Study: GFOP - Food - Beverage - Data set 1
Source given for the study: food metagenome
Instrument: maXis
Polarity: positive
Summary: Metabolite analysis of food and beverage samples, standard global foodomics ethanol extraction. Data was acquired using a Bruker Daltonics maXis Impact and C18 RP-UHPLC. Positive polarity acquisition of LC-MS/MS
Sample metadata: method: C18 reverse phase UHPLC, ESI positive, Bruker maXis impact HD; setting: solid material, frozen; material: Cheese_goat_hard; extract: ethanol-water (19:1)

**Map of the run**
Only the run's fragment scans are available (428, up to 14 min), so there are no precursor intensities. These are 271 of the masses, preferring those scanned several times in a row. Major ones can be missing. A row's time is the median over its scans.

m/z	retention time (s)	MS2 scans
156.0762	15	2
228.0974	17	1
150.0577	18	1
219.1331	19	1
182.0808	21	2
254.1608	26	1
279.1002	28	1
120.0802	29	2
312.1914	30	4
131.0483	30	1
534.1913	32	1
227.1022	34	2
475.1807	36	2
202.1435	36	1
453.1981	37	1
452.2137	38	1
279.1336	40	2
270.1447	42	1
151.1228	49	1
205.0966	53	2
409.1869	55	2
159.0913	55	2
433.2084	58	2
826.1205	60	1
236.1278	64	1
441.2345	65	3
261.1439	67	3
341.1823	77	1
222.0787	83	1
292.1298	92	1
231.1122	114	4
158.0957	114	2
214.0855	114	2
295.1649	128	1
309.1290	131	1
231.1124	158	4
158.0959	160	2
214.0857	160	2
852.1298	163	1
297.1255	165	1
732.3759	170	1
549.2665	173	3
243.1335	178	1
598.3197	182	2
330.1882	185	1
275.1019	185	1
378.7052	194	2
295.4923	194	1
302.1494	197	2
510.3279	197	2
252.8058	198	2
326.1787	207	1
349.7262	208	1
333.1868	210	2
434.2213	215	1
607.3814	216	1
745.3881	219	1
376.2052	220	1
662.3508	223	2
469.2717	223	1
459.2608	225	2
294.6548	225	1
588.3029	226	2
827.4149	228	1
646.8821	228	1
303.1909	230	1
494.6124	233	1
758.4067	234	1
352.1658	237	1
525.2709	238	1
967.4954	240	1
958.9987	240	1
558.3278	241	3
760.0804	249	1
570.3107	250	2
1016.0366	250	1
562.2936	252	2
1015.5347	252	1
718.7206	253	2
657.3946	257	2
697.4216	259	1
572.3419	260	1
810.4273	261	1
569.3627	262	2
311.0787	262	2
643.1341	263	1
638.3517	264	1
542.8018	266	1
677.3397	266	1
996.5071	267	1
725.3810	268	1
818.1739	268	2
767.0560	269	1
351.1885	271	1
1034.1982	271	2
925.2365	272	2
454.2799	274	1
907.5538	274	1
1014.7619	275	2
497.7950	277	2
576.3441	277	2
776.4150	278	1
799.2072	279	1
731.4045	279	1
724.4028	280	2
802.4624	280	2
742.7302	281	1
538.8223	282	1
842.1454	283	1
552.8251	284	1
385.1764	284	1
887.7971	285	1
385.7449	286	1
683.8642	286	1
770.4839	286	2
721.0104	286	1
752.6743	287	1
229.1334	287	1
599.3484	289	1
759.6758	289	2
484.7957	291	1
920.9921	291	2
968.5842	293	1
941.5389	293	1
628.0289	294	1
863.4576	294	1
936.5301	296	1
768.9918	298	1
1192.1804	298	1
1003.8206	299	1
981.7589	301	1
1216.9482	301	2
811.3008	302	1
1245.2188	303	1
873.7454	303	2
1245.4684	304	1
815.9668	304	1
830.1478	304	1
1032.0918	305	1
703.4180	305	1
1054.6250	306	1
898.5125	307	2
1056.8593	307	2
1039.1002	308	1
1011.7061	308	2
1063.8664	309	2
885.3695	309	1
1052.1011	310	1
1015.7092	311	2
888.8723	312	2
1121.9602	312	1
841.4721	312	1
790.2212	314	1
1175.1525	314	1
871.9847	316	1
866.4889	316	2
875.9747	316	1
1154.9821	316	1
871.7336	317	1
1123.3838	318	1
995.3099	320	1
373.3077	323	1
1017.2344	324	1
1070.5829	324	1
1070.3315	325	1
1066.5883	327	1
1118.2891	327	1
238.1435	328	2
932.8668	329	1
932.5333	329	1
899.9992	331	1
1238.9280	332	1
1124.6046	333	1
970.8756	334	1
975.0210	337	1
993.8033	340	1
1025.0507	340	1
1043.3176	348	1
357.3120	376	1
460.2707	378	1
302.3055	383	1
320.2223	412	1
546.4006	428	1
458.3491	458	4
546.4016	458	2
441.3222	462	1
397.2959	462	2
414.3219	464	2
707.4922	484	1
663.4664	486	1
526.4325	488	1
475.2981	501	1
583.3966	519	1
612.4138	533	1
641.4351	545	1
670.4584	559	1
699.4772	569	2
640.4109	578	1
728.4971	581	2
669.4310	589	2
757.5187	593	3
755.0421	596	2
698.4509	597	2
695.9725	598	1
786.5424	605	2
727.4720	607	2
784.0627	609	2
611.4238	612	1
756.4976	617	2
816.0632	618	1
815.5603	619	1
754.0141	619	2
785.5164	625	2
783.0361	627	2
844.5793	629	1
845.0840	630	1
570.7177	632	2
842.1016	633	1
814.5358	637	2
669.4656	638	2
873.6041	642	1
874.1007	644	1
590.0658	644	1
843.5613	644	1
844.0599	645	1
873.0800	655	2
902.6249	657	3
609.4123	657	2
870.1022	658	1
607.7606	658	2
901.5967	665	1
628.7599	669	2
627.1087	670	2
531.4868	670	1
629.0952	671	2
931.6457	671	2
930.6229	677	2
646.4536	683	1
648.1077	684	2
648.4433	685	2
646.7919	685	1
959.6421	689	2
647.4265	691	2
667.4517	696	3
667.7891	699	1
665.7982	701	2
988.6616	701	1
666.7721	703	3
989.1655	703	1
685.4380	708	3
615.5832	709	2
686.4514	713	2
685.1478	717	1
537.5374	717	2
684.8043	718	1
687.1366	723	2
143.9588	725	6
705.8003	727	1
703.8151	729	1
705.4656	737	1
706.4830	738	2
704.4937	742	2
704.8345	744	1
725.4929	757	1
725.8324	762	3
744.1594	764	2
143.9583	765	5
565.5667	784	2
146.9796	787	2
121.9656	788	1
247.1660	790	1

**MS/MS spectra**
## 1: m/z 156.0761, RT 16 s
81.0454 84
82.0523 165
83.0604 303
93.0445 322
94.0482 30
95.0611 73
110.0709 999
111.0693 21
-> histidine, C6H9N3O2, [M+H]+, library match (level 2). SMILES n1c[nH]c(CC(N)C(=O)O)c1.
Peak assignments: 81.0454 C4H5N2+ from *Cc1cnc[nH]1; 83.0604 C4H7N2+ from *Cc1cnc[nH]1; 93.0445 C5H5N2+ (loss of CH5NO2); 95.0611 C5H7N2+ (loss of CH3NO2); 110.0709 C5H8N3+ histidine immonium

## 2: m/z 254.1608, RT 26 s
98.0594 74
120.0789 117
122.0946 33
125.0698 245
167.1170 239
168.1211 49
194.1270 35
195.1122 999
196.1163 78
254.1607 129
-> [M+H]+ of C11H19N5O2; a weak lead is Verpacamide A, NC(N)=NCCCC1NC(=O)C2CCCN2C1=O or something close to it.
Peak assignments: 98.0594 C5H8NO+; 125.0698 C6H9N2O+; 167.1170 C9H15N2O+ (loss of C2H5N3O); 195.1122 C10H15N2O2+ (loss of CH5N3); 254.1607 C11H20N5O2+ precursor

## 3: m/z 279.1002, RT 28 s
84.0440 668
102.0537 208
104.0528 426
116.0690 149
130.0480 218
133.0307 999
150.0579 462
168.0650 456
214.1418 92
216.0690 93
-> [M+H]+ of C10H18N2O5S. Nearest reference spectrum gamma-Glutamylmethionine, CSCCC(N=C(O)CCC(N)C(=O)O)C(=O)O; the fit is partial, so an isomer is as likely.
Peak assignments: 84.0440 C4H6NO+; 102.0537 C4H8NO2+; 104.0528 C4H10NS+; 133.0307 C5H9O2S+; 150.0579 C5H12NO2S+; 168.0650 C8H10NO3+; 216.0690 C9H14NO3S+ (loss of CH5NO2)

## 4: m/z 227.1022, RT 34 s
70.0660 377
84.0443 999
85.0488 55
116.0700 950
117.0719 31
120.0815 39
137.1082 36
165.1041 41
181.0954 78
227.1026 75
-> [M+H]+, C10H14N2O4, O=C1CCC(C(=O)N2CCCC2C(=O)O)N1, PyroGlu-Pro [level 2].
Peak assignments: 70.0660 C4H8N+ pyrrolinium (proline/pyrrolidine immonium); 84.0443 C4H6NO+ from *C1CCC(=O)N1; 116.0700 C5H10NO2+; 181.0954 C9H13N2O2+ (loss of CH2O2); 227.1026 C10H15N2O4+ precursor

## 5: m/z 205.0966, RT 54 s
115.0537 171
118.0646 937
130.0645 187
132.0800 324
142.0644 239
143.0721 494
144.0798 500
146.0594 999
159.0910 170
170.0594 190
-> [M+H]+ of Tryptophan (C11H12N2O2); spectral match. NC(Cc1c[nH]c2ccccc12)C(=O)O.
Peak assignments: 115.0537 C9H7+ (loss of C2H6N2O2); 118.0646 C8H8N+ from *c1c[nH]c2ccccc12; 130.0645 C9H8N+ indolylmethyl (quinolinium); 132.0800 C9H10N+ from *Cc1c[nH]c2ccccc12; 142.0644 C10H8N+ (loss of CH5NO2); 143.0721 C10H9N+•; 144.0798 C10H10N+ (loss of CH3NO2); 146.0594 C9H8NO+ (loss of C2H5NO); 159.0910 C10H11N2+ tryptophan immonium; 170.0594 C11H8NO+ (loss of H2O + NH3)

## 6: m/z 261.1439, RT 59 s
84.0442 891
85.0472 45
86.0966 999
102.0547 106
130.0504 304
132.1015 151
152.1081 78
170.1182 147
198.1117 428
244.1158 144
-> Putatively gamma-Glutamylleucine (C11H20N2O5, [M+H]+): C(=O)(O)C(CC(C)C)NC(=O)CCC(N)C(=O)O A positional isomer or stereoisomer could give the same spectrum.
Peak assignments: 84.0442 C4H6NO+; 86.0966 C5H12N+; 130.0504 C5H8NO3+; 132.1015 C6H14NO2+; 170.1182 C9H16NO2+ (loss of C2H5NO3); 198.1117 C10H16NO3+ (loss of CH5NO2); 244.1158 C11H18NO5+ (loss of NH3)

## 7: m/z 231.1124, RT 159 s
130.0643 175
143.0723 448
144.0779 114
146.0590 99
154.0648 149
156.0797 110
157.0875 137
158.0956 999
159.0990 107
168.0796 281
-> C13H14N2O2, seen as [M+H]+. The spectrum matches Tetrahydroharman-3-carboxylic acid, CC1NC(C(=O)O)Cc2c1[nH]c1ccccc21 (MSI level 2).
Peak assignments: 130.0643 C9H8N+ indolylmethyl (quinolinium); 143.0723 C10H9N+•; 146.0590 C9H8NO+ (loss of C4H7NO); 154.0648 C11H8N+ (loss of C2H7NO2); 156.0797 C11H10N+ (loss of C2H5NO2); 157.0875 C11H11N+•; 158.0956 C11H12N+ (loss of C2H3NO2); 168.0796 C12H10N+ (loss of CH5NO2)

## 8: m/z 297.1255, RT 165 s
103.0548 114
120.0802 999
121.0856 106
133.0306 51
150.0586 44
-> [M+H]+ of C14H20N2O3S; a weak lead is H-Phe-Met-OH, CSCCC(NC(=O)C(N)Cc1ccccc1)C(=O)O or something close to it.
Peak assignments: 103.0548 C8H7+; 120.0802 C8H10N+; 133.0306 C5H9O2S+; 150.0586 C5H12NO2S+

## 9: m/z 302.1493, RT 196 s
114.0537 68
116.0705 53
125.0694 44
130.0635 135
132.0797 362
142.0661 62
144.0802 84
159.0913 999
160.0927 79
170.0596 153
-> Likely trp-pro, NC(Cc1c[nH]c2ccccc12)C(=O)N1CCCC1C(=O)O or a close isomer (C16H19N3O3, [M+H]+). Likely class: Carboxylic acids and derivatives.
Peak assignments: 114.0537 C5H8NO2+; 116.0705 C5H10NO2+; 125.0694 C6H9N2O+; 130.0635 C9H8N+; 132.0797 C9H10N+; 144.0802 C10H10N+; 159.0913 C10H11N2+; 170.0596 C11H8NO+

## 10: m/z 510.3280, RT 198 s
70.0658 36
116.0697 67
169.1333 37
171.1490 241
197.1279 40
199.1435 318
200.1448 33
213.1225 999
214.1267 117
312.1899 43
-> Likely CC(C)C(N)C(=O)NC(C(=O)NC(C(=O)N1CCCC1C(=O)N1CCCC1C(=O)O)C(C)C)C(C)C or a close isomer (C25H43N5O6, [M+H]+).
Peak assignments: 116.0697 C5H10NO2+; 171.1490 C9H19N2O+; 197.1279 C10H17N2O2+; 199.1435 C10H19N2O2+; 213.1225 C10H17N2O3+; 312.1899 C15H26N3O4+

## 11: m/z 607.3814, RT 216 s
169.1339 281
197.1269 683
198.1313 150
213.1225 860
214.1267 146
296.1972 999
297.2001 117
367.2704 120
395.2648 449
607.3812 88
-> [M+H]+ of C30H50N6O7; a weak lead is CC(C)C(NC(=O)C1CCCN1)C(=O)NC(C(=O)NC(C(=O)N1CCCC1C(=O)N1CCCC1C(=O)O)C(C)C)C(C)C or something close to it. Likely class: Polypeptides.
Peak assignments: 169.1339 C9H17N2O+; 197.1269 C10H17N2O2+; 213.1225 C10H17N2O3+; 395.2648 C20H35N4O4+; 607.3812 C30H51N6O7+ precursor

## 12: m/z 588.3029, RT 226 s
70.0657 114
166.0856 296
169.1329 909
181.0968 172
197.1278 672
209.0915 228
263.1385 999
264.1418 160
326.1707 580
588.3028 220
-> Likely CC(C)C(NC(=O)C1CCCN1)C(=O)NC(CCC(=O)O)C(=O)N1CCCC1C(=O)NC(Cc1ccccc1)C(=O)O or a close isomer (C29H41N5O8, [M+H]+). Likely class: Polypeptides.
Peak assignments: 70.0657 C4H8N+; 166.0856 C9H12NO2+; 169.1329 C9H17N2O+; 181.0968 C9H13N2O2+; 197.1278 C10H17N2O2+; 209.0915 C10H13N2O3+; 263.1385 C14H19N2O3+; 326.1707 C15H24N3O5+; 588.3028 C29H42N5O8+ precursor

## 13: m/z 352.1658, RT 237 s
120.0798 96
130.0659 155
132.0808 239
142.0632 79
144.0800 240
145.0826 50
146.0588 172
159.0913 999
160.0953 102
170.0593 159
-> [M+H]+, C20H21N3O3, c12ccccc1c(CC(N)C(=O)NC(Cc1ccccc1)C(=O)O)c[nH]2, Trp-Phe [level 2].
Peak assignments: 120.0798 C8H10N+ phenylalanine immonium; 130.0659 C9H8N+ indolylmethyl (quinolinium); 132.0808 C9H10N+ from *Cc1c[nH]c2ccccc12; 144.0800 C10H10N+; 146.0588 C9H8NO+; 159.0913 C10H11N2+ tryptophan immonium; 170.0593 C11H8NO+

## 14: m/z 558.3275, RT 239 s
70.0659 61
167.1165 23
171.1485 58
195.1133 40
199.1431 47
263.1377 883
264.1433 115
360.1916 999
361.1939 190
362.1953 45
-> Likely CC(C)C(N)C(=O)NC(C(=O)N1CCCC1C(=O)N1CCCC1C(=O)NC(Cc1ccccc1)C(=O)O)C(C)C or a close isomer (C29H43N5O6, [M+H]+).
Peak assignments: 70.0659 C4H8N+; 171.1485 C9H19N2O+; 195.1133 C10H15N2O2+; 199.1431 C10H19N2O2+; 263.1377 C14H19N2O3+; 360.1916 C19H26N3O4+

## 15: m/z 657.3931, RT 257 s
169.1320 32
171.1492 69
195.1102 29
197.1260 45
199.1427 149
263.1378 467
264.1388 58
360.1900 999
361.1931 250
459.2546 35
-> Likely CC(C)C(N)C(=O)NC(C(=O)NC(C(=O)N1CCCC1C(=O)N1CCCC1C(=O)NC(Cc1ccccc1)C(=O)O)C(C)C)C(C)C or a close isomer (C34H52N6O7, [M+H]+).
Peak assignments: 171.1492 C9H19N2O+; 199.1427 C10H19N2O2+; 263.1378 C14H19N2O3+; 360.1900 C19H26N3O4+

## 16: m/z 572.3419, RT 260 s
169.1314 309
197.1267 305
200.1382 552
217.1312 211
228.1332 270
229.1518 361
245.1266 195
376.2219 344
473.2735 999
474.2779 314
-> [M+H]+ of C30H45N5O6; a weak lead is CC(C)CC(NC(=O)C(Cc1ccccc1)NC(=O)C1CCCN1C(=O)C1CCCN1C(=O)C(N)C(C)C)C(=O)O or something close to it.
Peak assignments: 200.1382 C9H18N3O2+; 228.1332 C10H18N3O3+; 245.1266 C14H17N2O2+; 376.2219 C20H30N3O4+; 473.2735 C25H37N4O5+ (loss of C5H9NO)
Candidates for C30H45N5O6 [M+H]+, with the chance of each: 0.18 CC(C)CC(NC(=O)C(Cc1ccccc1)NC(=O)C1CCCN1C(=O)C1CCCN1C(=O)C(N)C(C)C)C(=O)O; 0.04 CCC(C)C(NC(=O)C(Cc1ccccc1)NC(=O)C1CCCN1C(=O)C1CCCN1C(=O)C(N)C(C)C)C(=O)O (in silico); 0.03 CC(C)CC(NC(=O)C1CCCN1C(=O)C(Cc1ccccc1)NC(=O)C1CCCN1C(=O)C(N)C(C)C)C(=O)O (in silico); 0.75 other

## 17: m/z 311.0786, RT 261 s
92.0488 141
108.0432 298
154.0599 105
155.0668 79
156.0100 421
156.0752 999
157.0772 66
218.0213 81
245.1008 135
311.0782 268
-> [M+H]+ of C12H14N4O4S, probably Sulfadimethoxine, COc1cc(NS(=O)(=O)c2ccc(N)cc2)nc(OC)n1.
Peak assignments: 92.0488 C6H6N+ from *c1ccc(N)cc1; 108.0432 C6H6NO+; 154.0599 C6H8N3O2+ from *Nc1cc(OC)nc(OC)n1; 156.0100 C6H6NO2S+ from *S(=O)(=O)c1ccc(N)cc1; 156.0752 C6H10N3O2+ from *Nc1cc(OC)nc(OC)n1; 218.0213 C6H8N3O4S+ from *S(=O)(=O)Nc1cc(OC)nc(OC)n1; 245.1008 C12H13N4O2+ (loss of H2O2S); 311.0782 C12H15N4O4S+ precursor
Candidates for C12H14N4O4S [M+H]+, with the chance of each: 0.79 Sulfadimethoxine, COc1cc(NS(=O)(=O)c2ccc(N)cc2)nc(OC)n1; 0.09 sulphamoprine, COc1cc(OC)nc(NS(=O)(=O)c2ccc(N)cc2)n1; 0.05 Sulfadoxine, COc1ncnc(NS(=O)(=O)c2ccc(N)cc2)c1OC; 0.07 other

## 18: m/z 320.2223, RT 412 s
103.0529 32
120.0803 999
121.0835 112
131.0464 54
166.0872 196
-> C19H29NO3, seen as [M+H]+. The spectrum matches Phe-C10:0, CCCCCCCCCC(=O)NC(Cc1ccccc1)C(=O)O (MSI level 2).
Peak assignments: 103.0529 C8H7+; 120.0803 C8H10N+ phenylalanine immonium

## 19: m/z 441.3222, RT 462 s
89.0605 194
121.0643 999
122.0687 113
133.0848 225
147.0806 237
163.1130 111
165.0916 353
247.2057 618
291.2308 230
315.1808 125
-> [M+H]+ of C25H44O6; a weak lead is CCCCCCCCCc1ccc(OCCOCCOCCOCCOCCO)cc1 or something close to it.
Peak assignments: 121.0643 C8H9O+; 147.0806 C10H11O+; 165.0916 C10H13O2+; 247.2057 C17H27O+; 291.2308 C19H31O2+; 315.1808 C16H27O6+
Candidates for C25H44O6 [M+H]+, with the chance of each: 0.21 CCCCCCCCCc1ccc(OCCOCCOCCOCCOCCO)cc1; 0.09 CCCCCCC(C)(C)c1ccc(OCCOCCOCCOCCOCCO)cc1; 0.04 CCC(C)CCC(CC)c1ccc(OCCOCCOCCOCCOCCO)cc1; 0.66 other

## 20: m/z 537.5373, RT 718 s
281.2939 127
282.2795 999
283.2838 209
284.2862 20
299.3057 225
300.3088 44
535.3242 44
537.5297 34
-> [M+H]+ of C34H68N2O2; a weak lead is N-[2-(hexadecanoylamino)ethyl]hexadecanamide, CCCCCCCCCCCCCCCC(=O)NCCNC(=O)CCCCCCCCCCCCCCC or something close to it.
Peak assignments: 281.2939 C18H37N2+; 282.2795 C18H36NO+; 299.3057 C18H39N2O+; 537.5297 C34H69N2O2+ precursor

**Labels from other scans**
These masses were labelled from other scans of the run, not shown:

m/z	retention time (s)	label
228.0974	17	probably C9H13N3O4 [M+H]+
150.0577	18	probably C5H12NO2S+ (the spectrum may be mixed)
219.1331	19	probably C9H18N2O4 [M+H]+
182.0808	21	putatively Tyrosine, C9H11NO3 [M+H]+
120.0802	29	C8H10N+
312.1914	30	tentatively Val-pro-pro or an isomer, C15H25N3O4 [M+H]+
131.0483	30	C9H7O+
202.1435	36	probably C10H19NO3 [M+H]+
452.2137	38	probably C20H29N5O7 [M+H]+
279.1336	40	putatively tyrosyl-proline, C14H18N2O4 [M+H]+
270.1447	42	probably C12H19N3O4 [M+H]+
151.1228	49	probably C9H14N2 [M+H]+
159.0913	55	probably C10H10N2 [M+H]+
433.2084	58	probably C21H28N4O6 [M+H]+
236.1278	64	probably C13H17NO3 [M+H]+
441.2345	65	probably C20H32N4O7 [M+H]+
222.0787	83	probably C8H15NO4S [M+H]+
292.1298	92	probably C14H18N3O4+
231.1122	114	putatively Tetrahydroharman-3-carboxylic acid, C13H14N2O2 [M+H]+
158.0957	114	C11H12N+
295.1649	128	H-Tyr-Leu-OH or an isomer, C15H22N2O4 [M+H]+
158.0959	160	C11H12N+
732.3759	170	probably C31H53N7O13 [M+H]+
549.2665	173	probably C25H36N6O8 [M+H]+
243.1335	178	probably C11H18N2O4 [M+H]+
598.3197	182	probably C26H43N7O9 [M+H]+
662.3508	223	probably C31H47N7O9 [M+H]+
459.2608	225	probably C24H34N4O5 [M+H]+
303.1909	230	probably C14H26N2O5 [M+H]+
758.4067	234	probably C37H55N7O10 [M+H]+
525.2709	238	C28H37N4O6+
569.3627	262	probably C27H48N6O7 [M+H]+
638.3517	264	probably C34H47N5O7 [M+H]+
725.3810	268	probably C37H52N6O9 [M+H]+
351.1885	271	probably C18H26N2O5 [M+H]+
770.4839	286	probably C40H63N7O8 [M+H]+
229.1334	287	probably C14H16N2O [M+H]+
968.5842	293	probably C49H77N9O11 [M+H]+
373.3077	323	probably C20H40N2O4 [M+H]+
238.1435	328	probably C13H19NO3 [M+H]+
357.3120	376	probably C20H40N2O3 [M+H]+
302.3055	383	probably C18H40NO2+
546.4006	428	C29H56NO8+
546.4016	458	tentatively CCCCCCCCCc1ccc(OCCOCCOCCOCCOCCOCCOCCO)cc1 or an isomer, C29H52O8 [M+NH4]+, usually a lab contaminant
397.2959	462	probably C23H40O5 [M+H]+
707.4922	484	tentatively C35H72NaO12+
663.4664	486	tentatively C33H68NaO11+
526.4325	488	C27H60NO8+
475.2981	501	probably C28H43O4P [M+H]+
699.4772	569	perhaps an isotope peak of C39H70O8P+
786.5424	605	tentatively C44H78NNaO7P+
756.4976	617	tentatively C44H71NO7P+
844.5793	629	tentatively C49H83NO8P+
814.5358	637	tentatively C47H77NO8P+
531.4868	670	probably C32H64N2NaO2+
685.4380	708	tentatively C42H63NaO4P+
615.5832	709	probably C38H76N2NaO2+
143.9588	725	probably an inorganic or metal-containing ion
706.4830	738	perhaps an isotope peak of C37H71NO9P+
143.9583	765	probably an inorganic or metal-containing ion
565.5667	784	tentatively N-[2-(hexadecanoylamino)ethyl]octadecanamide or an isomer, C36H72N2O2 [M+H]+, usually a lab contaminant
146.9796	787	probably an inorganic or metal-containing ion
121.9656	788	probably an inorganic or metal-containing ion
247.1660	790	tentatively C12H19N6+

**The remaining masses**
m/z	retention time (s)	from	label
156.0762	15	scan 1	putatively histidine, C6H9N3O2 [M+H]+
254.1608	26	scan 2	tentatively Verpacamide A or an isomer, C11H19N5O2 [M+H]+
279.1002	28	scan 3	tentatively gamma-Glutamylmethionine or an isomer, C10H18N2O5S [M+H]+
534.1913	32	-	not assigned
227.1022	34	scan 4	putatively PyroGlu-Pro, C10H14N2O4 [M+H]+
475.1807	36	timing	probably [2M+Na]+ of the molecule that gives 227.1022 (putatively PyroGlu-Pro)
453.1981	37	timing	probably [2M+H]+ of the molecule that gives 227.1022 (putatively PyroGlu-Pro)
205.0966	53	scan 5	putatively Tryptophan, C11H12N2O2 [M+H]+
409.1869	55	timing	probably [2M+H]+ of the molecule that gives 205.0966 (putatively Tryptophan)
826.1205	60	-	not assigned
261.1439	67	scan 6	putatively gamma-Glutamylleucine or an isomer, C11H20N2O5 [M+H]+
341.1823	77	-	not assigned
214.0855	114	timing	probably [M+H-NH3]+ of the molecule that gives 231.1122 (putatively Tetrahydroharman-3-carboxylic acid)
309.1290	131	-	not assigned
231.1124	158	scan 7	putatively Tetrahydroharman-3-carboxylic acid, C13H14N2O2 [M+H]+
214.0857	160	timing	probably [M+H-NH3]+ of the molecule that gives 231.1124 (putatively Tetrahydroharman-3-carboxylic acid)
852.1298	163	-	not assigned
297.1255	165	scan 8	tentatively H-Phe-Met-OH or an isomer, C14H20N2O3S [M+H]+
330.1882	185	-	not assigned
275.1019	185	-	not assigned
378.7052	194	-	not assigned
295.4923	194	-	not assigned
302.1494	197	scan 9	likely trp-pro or an isomer, C16H19N3O3 [M+H]+
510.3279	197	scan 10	likely CC(C)C(N)C(=O)NC(C(=O)NC(C(=O)N1CCCC1C(=O)N1CCCC1C(=O)O)C(C)C)C(C)C or an isomer, C25H43N5O6 [M+H]+
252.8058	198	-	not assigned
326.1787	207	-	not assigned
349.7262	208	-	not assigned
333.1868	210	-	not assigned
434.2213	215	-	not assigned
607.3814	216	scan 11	tentatively CC(C)C(NC(=O)C1CCCN1)C(=O)NC(C(=O)NC(C(=O)N1CCCC1C(=O)N1CCCC1C(=O)O)C(C)C)C(C)C or an isomer, C30H50N6O7 [M+H]+
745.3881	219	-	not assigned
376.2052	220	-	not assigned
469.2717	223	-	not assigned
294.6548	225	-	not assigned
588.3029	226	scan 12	likely CC(C)C(NC(=O)C1CCCN1)C(=O)NC(CCC(=O)O)C(=O)N1CCCC1C(=O)NC(Cc1ccccc1)C(=O)O or an isomer, C29H41N5O8 [M+H]+
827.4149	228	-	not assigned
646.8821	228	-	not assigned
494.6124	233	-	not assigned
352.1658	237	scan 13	putatively Trp-Phe, C20H21N3O3 [M+H]+
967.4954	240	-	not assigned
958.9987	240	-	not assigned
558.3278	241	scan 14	likely CC(C)C(N)C(=O)NC(C(=O)N1CCCC1C(=O)N1CCCC1C(=O)NC(Cc1ccccc1)C(=O)O)C(C)C or an isomer, C29H43N5O6 [M+H]+
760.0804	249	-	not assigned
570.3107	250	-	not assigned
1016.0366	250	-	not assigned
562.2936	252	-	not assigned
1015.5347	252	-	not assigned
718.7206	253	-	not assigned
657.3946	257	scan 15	likely CC(C)C(N)C(=O)NC(C(=O)NC(C(=O)N1CCCC1C(=O)N1CCCC1C(=O)NC(Cc1ccccc1)C(=O)O)C(C)C)C(C)C or an isomer, C34H52N6O7 [M+H]+
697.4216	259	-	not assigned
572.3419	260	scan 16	tentatively CC(C)CC(NC(=O)C(Cc1ccccc1)NC(=O)C1CCCN1C(=O)C1CCCN1C(=O)C(N)C(C)C)C(=O)O or an isomer, C30H45N5O6 [M+H]+
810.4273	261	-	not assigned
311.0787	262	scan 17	likely Sulfadimethoxine, C12H14N4O4S [M+H]+, often an added standard
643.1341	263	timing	probably [2M+Na]+ of the molecule that gives 311.0787 (likely Sulfadimethoxine), often an added standard
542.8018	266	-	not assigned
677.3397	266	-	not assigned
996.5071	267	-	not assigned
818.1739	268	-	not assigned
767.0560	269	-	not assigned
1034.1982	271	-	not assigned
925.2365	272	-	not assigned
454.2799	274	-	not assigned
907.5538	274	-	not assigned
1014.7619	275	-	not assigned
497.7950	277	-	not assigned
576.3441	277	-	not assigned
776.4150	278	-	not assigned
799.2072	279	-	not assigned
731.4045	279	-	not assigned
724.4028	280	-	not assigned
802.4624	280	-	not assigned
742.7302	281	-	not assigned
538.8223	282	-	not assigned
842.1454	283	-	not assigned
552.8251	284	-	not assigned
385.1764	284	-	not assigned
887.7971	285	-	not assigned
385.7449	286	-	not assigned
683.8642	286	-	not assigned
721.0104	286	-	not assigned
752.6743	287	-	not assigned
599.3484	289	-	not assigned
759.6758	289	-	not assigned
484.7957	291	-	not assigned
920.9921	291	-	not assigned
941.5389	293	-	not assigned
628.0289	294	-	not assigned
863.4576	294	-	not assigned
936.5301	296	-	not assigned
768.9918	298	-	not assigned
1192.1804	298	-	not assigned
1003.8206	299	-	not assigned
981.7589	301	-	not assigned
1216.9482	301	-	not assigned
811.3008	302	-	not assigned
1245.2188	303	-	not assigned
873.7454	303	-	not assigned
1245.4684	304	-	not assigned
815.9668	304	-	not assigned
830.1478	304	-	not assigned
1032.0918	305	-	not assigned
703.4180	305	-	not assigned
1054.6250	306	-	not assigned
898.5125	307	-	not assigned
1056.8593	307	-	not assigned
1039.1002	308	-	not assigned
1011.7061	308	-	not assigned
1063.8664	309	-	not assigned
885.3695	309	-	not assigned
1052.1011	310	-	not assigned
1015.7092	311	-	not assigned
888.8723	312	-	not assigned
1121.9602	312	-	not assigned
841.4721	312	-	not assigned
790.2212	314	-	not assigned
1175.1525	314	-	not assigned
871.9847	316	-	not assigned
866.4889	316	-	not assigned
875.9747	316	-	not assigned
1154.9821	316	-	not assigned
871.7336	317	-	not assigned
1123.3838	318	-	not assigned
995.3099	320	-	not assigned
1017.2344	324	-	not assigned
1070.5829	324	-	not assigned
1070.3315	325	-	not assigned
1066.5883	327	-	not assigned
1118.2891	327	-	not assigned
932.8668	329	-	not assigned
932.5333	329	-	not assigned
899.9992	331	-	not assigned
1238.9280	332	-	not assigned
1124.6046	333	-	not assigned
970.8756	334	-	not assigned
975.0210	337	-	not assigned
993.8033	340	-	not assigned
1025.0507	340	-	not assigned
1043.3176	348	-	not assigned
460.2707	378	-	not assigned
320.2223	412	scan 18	putatively Phe-C10:0, C19H29NO3 [M+H]+
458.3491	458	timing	probably [M+NH4]+ of the molecule that gives 441.3222 (tentatively CCCCCCCCCc1ccc(OCCOCCOCCOCCOCCO)cc1 or an isomer), usually a lab contaminant
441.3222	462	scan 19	tentatively CCCCCCCCCc1ccc(OCCOCCOCCOCCOCCO)cc1 or an isomer, C25H44O6 [M+H]+, usually a lab contaminant
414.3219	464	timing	probably [M+NH4]+ of the molecule that gives 397.2959 (C23H40O5)
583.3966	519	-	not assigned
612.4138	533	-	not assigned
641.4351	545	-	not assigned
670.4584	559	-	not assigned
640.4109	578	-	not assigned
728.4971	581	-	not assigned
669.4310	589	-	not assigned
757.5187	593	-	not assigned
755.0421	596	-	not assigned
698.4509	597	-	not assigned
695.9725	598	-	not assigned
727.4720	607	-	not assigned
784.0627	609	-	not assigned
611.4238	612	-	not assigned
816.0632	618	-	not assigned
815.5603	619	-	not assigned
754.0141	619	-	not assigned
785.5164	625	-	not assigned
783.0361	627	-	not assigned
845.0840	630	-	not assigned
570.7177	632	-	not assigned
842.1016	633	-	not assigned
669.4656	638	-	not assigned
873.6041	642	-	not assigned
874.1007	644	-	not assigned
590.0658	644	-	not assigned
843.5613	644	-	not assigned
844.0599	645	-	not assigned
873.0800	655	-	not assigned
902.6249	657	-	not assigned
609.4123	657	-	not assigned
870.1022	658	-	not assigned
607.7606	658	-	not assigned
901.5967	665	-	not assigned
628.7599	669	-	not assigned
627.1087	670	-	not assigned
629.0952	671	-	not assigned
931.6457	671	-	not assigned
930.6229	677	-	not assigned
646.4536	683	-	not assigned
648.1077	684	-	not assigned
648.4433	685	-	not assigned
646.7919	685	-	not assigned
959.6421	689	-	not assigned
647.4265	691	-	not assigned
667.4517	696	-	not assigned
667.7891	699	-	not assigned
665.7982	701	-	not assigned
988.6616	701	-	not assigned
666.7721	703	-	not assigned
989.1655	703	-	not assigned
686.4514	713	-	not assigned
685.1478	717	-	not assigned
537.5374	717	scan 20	tentatively N-[2-(hexadecanoylamino)ethyl]hexadecanamide or an isomer, C34H68N2O2 [M+H]+, usually a lab contaminant
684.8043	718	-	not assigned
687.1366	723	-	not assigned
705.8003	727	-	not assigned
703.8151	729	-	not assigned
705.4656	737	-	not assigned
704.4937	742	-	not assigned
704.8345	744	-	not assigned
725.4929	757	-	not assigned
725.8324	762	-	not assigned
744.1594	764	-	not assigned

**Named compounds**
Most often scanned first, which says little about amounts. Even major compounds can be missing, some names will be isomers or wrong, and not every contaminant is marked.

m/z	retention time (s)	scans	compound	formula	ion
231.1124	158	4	putatively Tetrahydroharman-3-carboxylic acid	C13H14N2O2	[M+H]+
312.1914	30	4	tentatively Val-pro-pro or an isomer	C15H25N3O4	[M+H]+
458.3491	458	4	tentatively CCCCCCCCCc1ccc(OCCOCCOCCOCCOCCO)cc1 or an isomer, usually a lab contaminant	C25H44O6	probably [M+NH4]+
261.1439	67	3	putatively gamma-Glutamylleucine or an isomer	C11H20N2O5	[M+H]+
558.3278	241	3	likely CC(C)C(N)C(=O)NC(C(=O)N1CCCC1C(=O)N1CCCC1C(=O)NC(Cc1ccccc1)C(=O)O)C(C)C or an isomer	C29H43N5O6	[M+H]+
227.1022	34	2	putatively PyroGlu-Pro	C10H14N2O4	[M+H]+
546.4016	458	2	tentatively CCCCCCCCCc1ccc(OCCOCCOCCOCCOCCOCCOCCO)cc1 or an isomer, usually a lab contaminant	C29H52O8	[M+NH4]+
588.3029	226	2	likely CC(C)C(NC(=O)C1CCCN1)C(=O)NC(CCC(=O)O)C(=O)N1CCCC1C(=O)NC(Cc1ccccc1)C(=O)O or an isomer	C29H41N5O8	[M+H]+
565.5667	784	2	tentatively N-[2-(hexadecanoylamino)ethyl]octadecanamide or an isomer, usually a lab contaminant	C36H72N2O2	[M+H]+
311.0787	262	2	likely Sulfadimethoxine, often an added standard	C12H14N4O4S	[M+H]+
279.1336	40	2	putatively tyrosyl-proline	C14H18N2O4	[M+H]+
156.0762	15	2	putatively histidine	C6H9N3O2	[M+H]+
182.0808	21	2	putatively Tyrosine	C9H11NO3	[M+H]+
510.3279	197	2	likely CC(C)C(N)C(=O)NC(C(=O)NC(C(=O)N1CCCC1C(=O)N1CCCC1C(=O)O)C(C)C)C(C)C or an isomer	C25H43N5O6	[M+H]+
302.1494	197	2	likely trp-pro or an isomer	C16H19N3O3	[M+H]+
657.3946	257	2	likely CC(C)C(N)C(=O)NC(C(=O)NC(C(=O)N1CCCC1C(=O)N1CCCC1C(=O)NC(Cc1ccccc1)C(=O)O)C(C)C)C(C)C or an isomer	C34H52N6O7	[M+H]+
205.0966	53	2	putatively Tryptophan	C11H12N2O2	[M+H]+
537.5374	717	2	tentatively N-[2-(hexadecanoylamino)ethyl]hexadecanamide or an isomer, usually a lab contaminant	C34H68N2O2	[M+H]+
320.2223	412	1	putatively Phe-C10:0	C19H29NO3	[M+H]+
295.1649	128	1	H-Tyr-Leu-OH or an isomer	C15H22N2O4	[M+H]+
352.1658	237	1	putatively Trp-Phe	C20H21N3O3	[M+H]+
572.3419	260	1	tentatively CC(C)CC(NC(=O)C(Cc1ccccc1)NC(=O)C1CCCN1C(=O)C1CCCN1C(=O)C(N)C(C)C)C(=O)O or an isomer	C30H45N5O6	[M+H]+
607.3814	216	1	tentatively CC(C)C(NC(=O)C1CCCN1)C(=O)NC(C(=O)NC(C(=O)N1CCCC1C(=O)N1CCCC1C(=O)O)C(C)C)C(C)C or an isomer	C30H50N6O7	[M+H]+
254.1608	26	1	tentatively Verpacamide A or an isomer	C11H19N5O2	[M+H]+
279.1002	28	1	tentatively gamma-Glutamylmethionine or an isomer	C10H18N2O5S	[M+H]+
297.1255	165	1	tentatively H-Phe-Met-OH or an isomer	C14H20N2O3S	[M+H]+